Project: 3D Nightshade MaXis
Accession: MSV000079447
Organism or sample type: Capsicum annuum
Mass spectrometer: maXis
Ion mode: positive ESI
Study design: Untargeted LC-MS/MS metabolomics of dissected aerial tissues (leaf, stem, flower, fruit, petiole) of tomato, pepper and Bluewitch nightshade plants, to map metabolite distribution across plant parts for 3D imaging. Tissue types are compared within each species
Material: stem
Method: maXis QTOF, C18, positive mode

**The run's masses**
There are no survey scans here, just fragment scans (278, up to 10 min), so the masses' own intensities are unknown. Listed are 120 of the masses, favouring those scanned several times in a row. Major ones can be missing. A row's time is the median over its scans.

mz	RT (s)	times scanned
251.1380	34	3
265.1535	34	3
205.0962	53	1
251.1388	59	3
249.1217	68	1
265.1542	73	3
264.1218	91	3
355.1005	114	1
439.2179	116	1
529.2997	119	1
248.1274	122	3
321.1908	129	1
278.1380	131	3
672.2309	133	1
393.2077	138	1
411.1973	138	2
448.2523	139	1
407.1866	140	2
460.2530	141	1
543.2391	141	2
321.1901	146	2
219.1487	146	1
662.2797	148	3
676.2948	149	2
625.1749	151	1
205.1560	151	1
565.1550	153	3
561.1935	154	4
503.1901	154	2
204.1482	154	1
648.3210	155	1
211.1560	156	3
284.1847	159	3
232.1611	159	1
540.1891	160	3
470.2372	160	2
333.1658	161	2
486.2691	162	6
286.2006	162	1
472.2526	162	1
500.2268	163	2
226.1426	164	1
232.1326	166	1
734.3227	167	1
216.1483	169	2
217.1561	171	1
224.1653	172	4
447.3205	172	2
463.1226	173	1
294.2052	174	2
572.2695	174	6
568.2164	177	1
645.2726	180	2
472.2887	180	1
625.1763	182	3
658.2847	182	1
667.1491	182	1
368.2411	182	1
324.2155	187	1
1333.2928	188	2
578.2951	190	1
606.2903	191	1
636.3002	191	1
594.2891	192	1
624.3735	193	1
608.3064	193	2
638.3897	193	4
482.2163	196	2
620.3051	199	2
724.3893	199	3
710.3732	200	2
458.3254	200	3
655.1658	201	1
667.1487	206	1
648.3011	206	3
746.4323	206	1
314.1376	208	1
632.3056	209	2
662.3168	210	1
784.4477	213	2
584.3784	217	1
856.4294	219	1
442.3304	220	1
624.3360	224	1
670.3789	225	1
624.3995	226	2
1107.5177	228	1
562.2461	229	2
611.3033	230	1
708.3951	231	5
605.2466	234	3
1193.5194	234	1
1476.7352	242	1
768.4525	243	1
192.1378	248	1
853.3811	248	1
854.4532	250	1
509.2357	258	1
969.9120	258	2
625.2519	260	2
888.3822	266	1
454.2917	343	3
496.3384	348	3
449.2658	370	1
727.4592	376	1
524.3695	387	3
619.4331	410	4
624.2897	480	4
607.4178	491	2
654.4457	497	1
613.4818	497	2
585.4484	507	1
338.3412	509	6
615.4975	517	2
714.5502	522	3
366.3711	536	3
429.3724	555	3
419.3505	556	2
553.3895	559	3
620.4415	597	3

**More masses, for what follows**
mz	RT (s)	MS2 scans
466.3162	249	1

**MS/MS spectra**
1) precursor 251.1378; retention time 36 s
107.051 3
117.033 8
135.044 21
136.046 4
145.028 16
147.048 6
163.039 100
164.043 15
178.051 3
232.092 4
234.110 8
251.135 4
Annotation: Likely Caffeoyl putrescin, NCCCCNC(=O)C=Cc1ccc(O)c(O)c1 (C13H18N2O3, [M+H]+). (p = 0.87). Class: Cinnamic acids and derivatives.
Candidates for C13H18N2O3 [M+H]+, with the chance of each: 0.87 Caffeoyl putrescin, NCCCCNC(=O)C=Cc1ccc(O)c(O)c1 | 0.13 not listed
Annotated peaks: m/z 117.033 C8H5O+ | m/z 135.044 C8H7O2+ (piece *C=Cc1ccc(O)c(O)c1) | m/z 163.039 C9H7O3+ caffeoyl acylium

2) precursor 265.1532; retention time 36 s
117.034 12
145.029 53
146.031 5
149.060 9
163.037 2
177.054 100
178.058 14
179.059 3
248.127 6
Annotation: Level 2: Feruloylputrescine | C14H20N2O3 | [M+H]+ | COc1cc(C=CC(=O)NCCCCN)ccc1O.
Annotated peaks: m/z 117.034 C8H5O+ | m/z 145.029 C9H5O2+ | m/z 149.060 C9H9O2+ (piece *C=Cc1ccc(O)c(OC)c1) | m/z 177.054 C10H9O3+ feruloyl acylium

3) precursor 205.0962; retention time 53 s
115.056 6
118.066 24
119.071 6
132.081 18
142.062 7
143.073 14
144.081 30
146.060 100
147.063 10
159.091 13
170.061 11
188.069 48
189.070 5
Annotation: Level 2: Tryptophan | C11H12N2O2 | [M+H]+ | c1(CC(N)C(=O)O)c[nH]c2ccccc12.
Annotated peaks: m/z 132.081 C9H10N+ (piece *Cc1c[nH]c2ccccc12) | m/z 143.073 C10H9N+• | m/z 144.081 C10H10N+ | m/z 146.060 C9H8NO+ | m/z 159.091 C10H11N2+ tryptophan immonium

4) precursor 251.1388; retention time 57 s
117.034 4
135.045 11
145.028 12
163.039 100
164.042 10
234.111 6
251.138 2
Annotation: Likely Caffeoyl putrescin, NCCCCNC(=O)C=Cc1ccc(O)c(O)c1 (C13H18N2O3, [M+H]+). (p = 0.88).
Candidates for C13H18N2O3 [M+H]+, with the chance of each: 0.88 Caffeoyl putrescin, NCCCCNC(=O)C=Cc1ccc(O)c(O)c1 | 0.12 not listed
Annotated peaks: m/z 117.034 C8H5O+ | m/z 135.045 C8H7O2+ (piece *C=Cc1ccc(O)c(O)c1) | m/z 163.039 C9H7O3+ caffeoyl acylium | m/z 234.111 C13H16NO3+ | m/z 251.138 precursor

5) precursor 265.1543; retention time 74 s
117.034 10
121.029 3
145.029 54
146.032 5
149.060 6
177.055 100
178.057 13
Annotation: Putatively Feruloylputrescine (C14H20N2O3, [M+H]+): O(C)c1cc(C=CC(=O)NCCCCN)ccc1O.
Annotated peaks: m/z 117.034 C8H5O+ | m/z 145.029 C9H5O2+ | m/z 149.060 C9H9O2+ (piece *C=Cc1ccc(O)c(OC)c1) | m/z 177.055 C10H9O3+ feruloyl acylium

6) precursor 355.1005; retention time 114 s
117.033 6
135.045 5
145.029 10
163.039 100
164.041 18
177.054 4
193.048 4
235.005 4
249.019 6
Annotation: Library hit: Chlorogenic Acid; C16H18O9; [M+H]+; O=C(C=Cc1ccc(O)c(O)c1)OC1CC(O)(C(=O)O)CC(O)C1O. Ambiguous: Cryptochlorogenic acid (O=C(C=Cc1ccc(O)c(O)c1)OC1C(O)CC(O)(C(=O)O)CC1O) fits too.
Annotated peaks: m/z 117.033 C8H5O+ | m/z 135.045 C8H7O2+ | m/z 145.029 C9H5O2+ | m/z 163.039 C9H7O3+

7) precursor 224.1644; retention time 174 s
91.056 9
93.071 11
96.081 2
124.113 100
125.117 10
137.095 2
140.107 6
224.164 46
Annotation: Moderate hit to Tropigline, CC=C(C)C(=O)OC1CC2CCC(C1)N2C; C13H21NO2 as [M+H]+. The formula is firmer than the structure.
Annotated peaks: m/z 96.081 C6H10N+ | m/z 224.164 precursor

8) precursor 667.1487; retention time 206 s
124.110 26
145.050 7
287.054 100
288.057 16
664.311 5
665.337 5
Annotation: Tentatively Luteolin 7-O-(2-apiosyl-6-malonyl)-glucoside, O=C(O)CC(=O)OCC1OC(Oc2cc(O)c3c(=O)cc(-c4ccc(O)c(O)c4)oc3c2)C(OC2OCC(O)(CO)C2O)C(O)C1O or a related isomer (C29H30O18, [M+H]+). (p = 0.51).
Candidates, with the chance of each: 0.32 Luteolin 7-O-(2-apiosyl-6-malonyl)-glucoside, O=C(O)CC(=O)OCC1OC(Oc2cc(O)c3c(=O)cc(-c4ccc(O)c(O)c4)oc3c2)C(OC2OCC(O)(CO)C2O)C(O)C1O as [M+H]+ | 0.08 Cyanidin 3-(6''-malonylsambubioside), O=C(O)CC(=O)OCC1OC(Oc2cc3c(O)cc(O)cc3[o+]c2-c2ccc(O)c(O)c2)C(OC2OCC(O)C(O)C2O)C(O)C1O as [M]+ | 0.60 not listed
Annotated peaks: m/z 145.050 C6H9O4+ | m/z 287.054 C15H11O6+

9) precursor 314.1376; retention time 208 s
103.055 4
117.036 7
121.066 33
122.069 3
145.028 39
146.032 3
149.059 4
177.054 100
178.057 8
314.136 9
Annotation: [M+H]+, C18H19NO4, C(O)(C=Cc1ccc(O)c(OC)c1)=NCCc1ccc(O)cc1, feruloyltyramine [level 2].
Annotated peaks: m/z 145.028 C9H5O2+ | m/z 177.054 C10H9O3+ | m/z 314.136 precursor

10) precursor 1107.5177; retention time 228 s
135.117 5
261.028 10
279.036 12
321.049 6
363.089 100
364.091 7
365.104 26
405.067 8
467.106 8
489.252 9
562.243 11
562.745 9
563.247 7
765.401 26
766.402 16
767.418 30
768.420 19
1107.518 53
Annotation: Tentatively Capsianoside ii, C=CC(C)(CCC=C(C)CCC=C(C)CCC=C(C)COC1OC(C)C(O)C(OC2OC(COC3OC(C)C(O)C(O)C3O)C(O)C(O)C2O)C1O)OC1OC(CO)C(O)C(O)C1OC1OC(CO)C(O)C(O)C1O or a related isomer (C50H84O25, [M+Na]+). (p = 0.57).
Annotated peaks: m/z 135.117 C10H15+ | m/z 279.036 C9H11O10+ | m/z 489.252 C20H41O13+ | m/z 765.401 C38H62NaO14+ | m/z 766.402 C36H62O17+• | m/z 1107.518 precursor

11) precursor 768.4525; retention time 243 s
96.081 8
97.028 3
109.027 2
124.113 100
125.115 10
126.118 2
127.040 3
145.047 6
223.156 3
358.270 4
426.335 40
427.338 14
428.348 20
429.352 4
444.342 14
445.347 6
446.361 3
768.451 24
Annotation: A weak lead: Hex2Cer 28:6;O2, C40H65NO13, [M+H]+. (p = 0.60).
Annotated peaks: m/z 96.081 C6H10N+ | m/z 768.451 precursor

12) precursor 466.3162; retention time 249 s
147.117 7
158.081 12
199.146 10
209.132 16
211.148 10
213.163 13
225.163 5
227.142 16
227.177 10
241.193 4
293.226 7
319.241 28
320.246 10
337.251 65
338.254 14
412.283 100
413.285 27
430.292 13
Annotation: Formula C26H43NO6, ion [M+H]+. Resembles glycocholic acid (CC(CCC(=O)NCC(=O)O)C1CCC2C3C(O)CC4CC(O)CCC4(C)C3CC(O)C12C) but not peak for peak; possibly an isomer.
Annotated peaks: m/z 158.081 C7H12NO3+ | m/z 209.132 C16H17+ | m/z 211.148 C16H19+ | m/z 213.163 C16H21+ | m/z 225.163 C17H21+ | m/z 319.241 C24H31+ | m/z 337.251 C24H33O+ | m/z 412.283 C26H38NO3+

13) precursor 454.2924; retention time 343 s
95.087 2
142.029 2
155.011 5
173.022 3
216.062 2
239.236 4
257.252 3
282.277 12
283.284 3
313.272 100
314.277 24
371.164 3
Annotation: [M+H]+ of LPE 16:0, C21H44NO7P (rule-based lipid annotation).
Annotated peaks: m/z 155.011 C3H8O5P+ | m/z 313.272 C19H37O3+

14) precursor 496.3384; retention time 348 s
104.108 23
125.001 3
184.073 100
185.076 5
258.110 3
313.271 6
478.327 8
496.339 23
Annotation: Lipid: LPC 16:0 (C24H50NO7P, [M+H]+).
Annotated peaks: m/z 184.073 C5H15NO4P+ | m/z 478.327 C24H49NO6P+ | m/z 496.339 precursor

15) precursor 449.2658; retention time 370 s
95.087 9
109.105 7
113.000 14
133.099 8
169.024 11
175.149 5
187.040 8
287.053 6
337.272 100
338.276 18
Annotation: Tentatively CCCCCC=CCC=CCCCCCCCC(=O)OCC(O)COP(=O)(O)OC or a related isomer (C22H41O7P, [M+H]+). (p = 0.59). Class: Glycerophospholipids.
Annotated peaks: m/z 113.000 CH6O4P+ | m/z 175.149 C13H19+ | m/z 187.040 C11H7O3+ | m/z 337.272 C21H37O3+

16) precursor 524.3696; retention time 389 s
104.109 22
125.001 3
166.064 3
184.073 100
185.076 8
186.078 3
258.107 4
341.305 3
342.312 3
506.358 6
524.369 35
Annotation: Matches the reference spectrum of LPC 18:0: C26H54NO7P, ion [M+H]+.
Annotated peaks: m/z 166.064 C5H13NO3P+ | m/z 184.073 C5H15NO4P+ | m/z 341.305 C21H41O3+ | m/z 506.358 C26H53NO6P+ | m/z 524.369 precursor

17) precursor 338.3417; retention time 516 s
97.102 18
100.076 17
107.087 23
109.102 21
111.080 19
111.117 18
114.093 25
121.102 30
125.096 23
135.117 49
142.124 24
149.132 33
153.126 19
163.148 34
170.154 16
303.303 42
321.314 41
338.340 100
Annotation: C22H43NO, [M+H]+: FA 22:1 amide or an isomer (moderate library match).
Annotated peaks: m/z 97.102 C7H13+ | m/z 100.076 C5H10NO+ | m/z 107.087 C8H11+ | m/z 109.102 C8H13+ | m/z 111.117 C8H15+ | m/z 121.102 C9H13+ | m/z 125.096 C8H13O+ | m/z 135.117 C10H15+ | m/z 142.124 C8H16NO+ | m/z 149.132 C11H17+ | m/z 163.148 C12H19+ | m/z 170.154 C10H20NO+ | m/z 303.303 C22H39+ | m/z 321.314 C22H41O+ | m/z 338.340 precursor

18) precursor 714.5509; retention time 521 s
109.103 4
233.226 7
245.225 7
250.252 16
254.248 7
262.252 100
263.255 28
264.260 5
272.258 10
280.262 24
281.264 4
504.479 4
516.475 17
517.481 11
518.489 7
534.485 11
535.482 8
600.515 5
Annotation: A weak lead: HexCer 34:2;O3, C40H75NO9, [M+H]+. (p = 0.52).
Annotated peaks: m/z 233.226 C17H29+ | m/z 245.225 C18H29+ | m/z 250.252 C17H32N+ | m/z 254.248 C16H32NO+ | m/z 262.252 C18H32N+ | m/z 272.258 C16H34NO2+ | m/z 280.262 C18H34NO+ | m/z 517.481 C31H65O5+ | m/z 534.485 C34H64NO3+

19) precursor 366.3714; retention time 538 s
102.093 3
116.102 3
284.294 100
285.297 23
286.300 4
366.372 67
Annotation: C24H48NO+; most likely C24H47NO as [M+H]+. No structure assigned. This scan alone may not settle the call. (p = 0.90).
Candidates for C24H47NO [M+H]+, with the chance of each: 0.42 N-cyclohexyloctadecanamide, CCCCCCCCCCCCCCCCCC(=O)NC1CCCCC1 | 0.03 2-heptadecyl-4,6,6-trimethyl-4,5-dihydro-1,3-oxazine, CCCCCCCCCCCCCCCCCC1=NC(C)CC(C)(C)O1 | 0.55 not listed
Annotated peaks: m/z 284.294 C18H38NO+ | m/z 366.372 precursor

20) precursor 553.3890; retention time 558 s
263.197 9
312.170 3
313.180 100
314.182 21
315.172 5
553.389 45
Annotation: C30H58NaO5S+; most likely C30H58O5S as [M+Na]+. No structure assigned. (p = 0.71).
Candidates for C30H58O5S [M+Na]+, with the chance of each: 0.37 Didodecyl 3,3'-sulphinylbispropionate, CCCCCCCCCCCCOC(=O)CC[S+]([O-])CCC(=O)OCCCCCCCCCCCC | 0.63 not listed
Annotated peaks: m/z 263.197 C15H28NaO2+ | m/z 313.180 C15H30NaO3S+ | m/z 553.389 precursor

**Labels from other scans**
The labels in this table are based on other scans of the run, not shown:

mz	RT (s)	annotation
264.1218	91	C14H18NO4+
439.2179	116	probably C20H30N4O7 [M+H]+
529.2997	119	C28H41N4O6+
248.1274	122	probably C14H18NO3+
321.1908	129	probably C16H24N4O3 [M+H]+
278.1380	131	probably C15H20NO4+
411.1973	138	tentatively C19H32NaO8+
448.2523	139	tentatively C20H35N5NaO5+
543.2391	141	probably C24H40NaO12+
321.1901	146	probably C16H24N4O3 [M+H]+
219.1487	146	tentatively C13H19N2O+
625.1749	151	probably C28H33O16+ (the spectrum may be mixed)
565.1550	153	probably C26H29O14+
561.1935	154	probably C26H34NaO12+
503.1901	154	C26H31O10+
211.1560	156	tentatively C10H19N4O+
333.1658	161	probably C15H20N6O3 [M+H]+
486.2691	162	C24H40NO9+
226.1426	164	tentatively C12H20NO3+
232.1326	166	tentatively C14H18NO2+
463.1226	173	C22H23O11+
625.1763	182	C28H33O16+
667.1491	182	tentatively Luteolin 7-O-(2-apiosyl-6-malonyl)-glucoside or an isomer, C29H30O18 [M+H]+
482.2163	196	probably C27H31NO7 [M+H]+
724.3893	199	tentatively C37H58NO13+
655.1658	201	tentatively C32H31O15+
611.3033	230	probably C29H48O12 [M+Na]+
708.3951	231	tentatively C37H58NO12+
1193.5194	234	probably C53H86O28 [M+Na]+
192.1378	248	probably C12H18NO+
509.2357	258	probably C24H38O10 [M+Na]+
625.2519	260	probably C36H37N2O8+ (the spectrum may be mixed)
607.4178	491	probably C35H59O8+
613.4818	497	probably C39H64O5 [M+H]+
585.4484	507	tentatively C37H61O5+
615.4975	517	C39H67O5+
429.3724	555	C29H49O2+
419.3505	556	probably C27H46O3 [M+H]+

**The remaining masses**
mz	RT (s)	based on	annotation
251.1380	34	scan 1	likely Caffeoyl putrescin, C13H18N2O3 [M+H]+
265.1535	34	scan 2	putatively Feruloylputrescine, C14H20N2O3 [M+H]+
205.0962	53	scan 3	putatively Tryptophan, C11H12N2O2 [M+H]+
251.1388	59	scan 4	likely Caffeoyl putrescin, C13H18N2O3 [M+H]+
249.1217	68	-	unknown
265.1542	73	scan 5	putatively Feruloylputrescine, C14H20N2O3 [M+H]+
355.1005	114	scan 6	putatively Chlorogenic Acid or an isomer, C16H18O9 [M+H]+
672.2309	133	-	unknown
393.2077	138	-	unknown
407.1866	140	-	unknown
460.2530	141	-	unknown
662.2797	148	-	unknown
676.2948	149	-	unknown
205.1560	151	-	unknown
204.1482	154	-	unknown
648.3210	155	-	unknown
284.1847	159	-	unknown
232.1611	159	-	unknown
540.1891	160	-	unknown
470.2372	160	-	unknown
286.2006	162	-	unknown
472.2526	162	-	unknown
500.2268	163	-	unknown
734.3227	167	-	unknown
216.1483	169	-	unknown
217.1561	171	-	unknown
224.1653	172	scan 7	tentatively Tropigline or an isomer, C13H21NO2 [M+H]+
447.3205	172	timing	probably [2M+H]+ of the molecule that gives 224.1653 (tentatively Tropigline or an isomer)
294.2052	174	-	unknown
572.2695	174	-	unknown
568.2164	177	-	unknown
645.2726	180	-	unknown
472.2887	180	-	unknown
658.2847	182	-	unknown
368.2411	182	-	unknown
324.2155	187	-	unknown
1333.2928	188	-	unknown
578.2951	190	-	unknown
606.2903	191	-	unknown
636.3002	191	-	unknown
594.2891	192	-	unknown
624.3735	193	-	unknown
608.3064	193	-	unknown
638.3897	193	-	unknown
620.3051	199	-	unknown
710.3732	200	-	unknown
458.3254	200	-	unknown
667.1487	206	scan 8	tentatively Luteolin 7-O-(2-apiosyl-6-malonyl)-glucoside or an isomer, C29H30O18 [M+H]+
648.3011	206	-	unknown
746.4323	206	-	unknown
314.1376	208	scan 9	putatively feruloyltyramine, C18H19NO4 [M+H]+
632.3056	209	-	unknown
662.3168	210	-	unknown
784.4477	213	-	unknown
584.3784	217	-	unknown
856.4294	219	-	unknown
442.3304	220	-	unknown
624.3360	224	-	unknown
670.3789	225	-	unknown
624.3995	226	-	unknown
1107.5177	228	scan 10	tentatively Capsianoside ii or an isomer, C50H84O25 [M+Na]+
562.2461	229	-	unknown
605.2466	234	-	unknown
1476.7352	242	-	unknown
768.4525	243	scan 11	tentatively Hex2Cer 28:6;O2, C40H65NO13 [M+H]+
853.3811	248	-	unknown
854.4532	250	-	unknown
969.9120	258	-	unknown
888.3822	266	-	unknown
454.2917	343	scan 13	LPE 16:0, C21H44NO7P [M+H]+
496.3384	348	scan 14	LPC 16:0, C24H50NO7P [M+H]+
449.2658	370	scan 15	tentatively CCCCCC=CCC=CCCCCCCCC(=O)OCC(O)COP(=O)(O)OC or an isomer, C22H41O7P [M+H]+
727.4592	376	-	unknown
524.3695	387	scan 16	putatively LPC 18:0, C26H54NO7P [M+H]+
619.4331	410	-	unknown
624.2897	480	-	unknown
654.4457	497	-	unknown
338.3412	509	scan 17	tentatively FA 22:1 amide or an isomer, C22H43NO [M+H]+, usually a lab contaminant
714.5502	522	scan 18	tentatively HexCer 34:2;O3, C40H75NO9 [M+H]+
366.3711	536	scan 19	probably C24H47NO [M+H]+
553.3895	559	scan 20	probably C30H58O5S [M+Na]+
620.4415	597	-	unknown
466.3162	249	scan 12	tentatively glycocholic acid or an isomer, C26H43NO6 [M+H]+

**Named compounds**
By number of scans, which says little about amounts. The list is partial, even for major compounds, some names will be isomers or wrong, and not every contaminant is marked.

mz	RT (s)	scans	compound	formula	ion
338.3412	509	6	tentatively FA 22:1 amide or an isomer, usually a lab contaminant	C22H43NO	[M+H]+
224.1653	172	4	tentatively Tropigline or an isomer	C13H21NO2	[M+H]+
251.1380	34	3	likely Caffeoyl putrescin	C13H18N2O3	[M+H]+
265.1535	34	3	putatively Feruloylputrescine	C14H20N2O3	[M+H]+
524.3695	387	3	putatively LPC 18:0	C26H54NO7P	[M+H]+
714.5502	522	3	tentatively HexCer 34:2;O3	C40H75NO9	[M+H]+
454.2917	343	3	LPE 16:0	C21H44NO7P	[M+H]+
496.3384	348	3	LPC 16:0	C24H50NO7P	[M+H]+
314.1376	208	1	putatively feruloyltyramine	C18H19NO4	[M+H]+
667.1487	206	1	tentatively Luteolin 7-O-(2-apiosyl-6-malonyl)-glucoside or an isomer	C29H30O18	[M+H]+
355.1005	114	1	putatively Chlorogenic Acid or an isomer	C16H18O9	[M+H]+
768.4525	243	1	tentatively Hex2Cer 28:6;O2	C40H65NO13	[M+H]+
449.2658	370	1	tentatively CCCCCC=CCC=CCCCCCCCC(=O)OCC(O)COP(=O)(O)OC or an isomer	C22H41O7P	[M+H]+
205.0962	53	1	putatively Tryptophan	C11H12N2O2	[M+H]+
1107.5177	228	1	tentatively Capsianoside ii or an isomer	C50H84O25	[M+Na]+
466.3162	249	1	tentatively glycocholic acid or an isomer	C26H43NO6	[M+H]+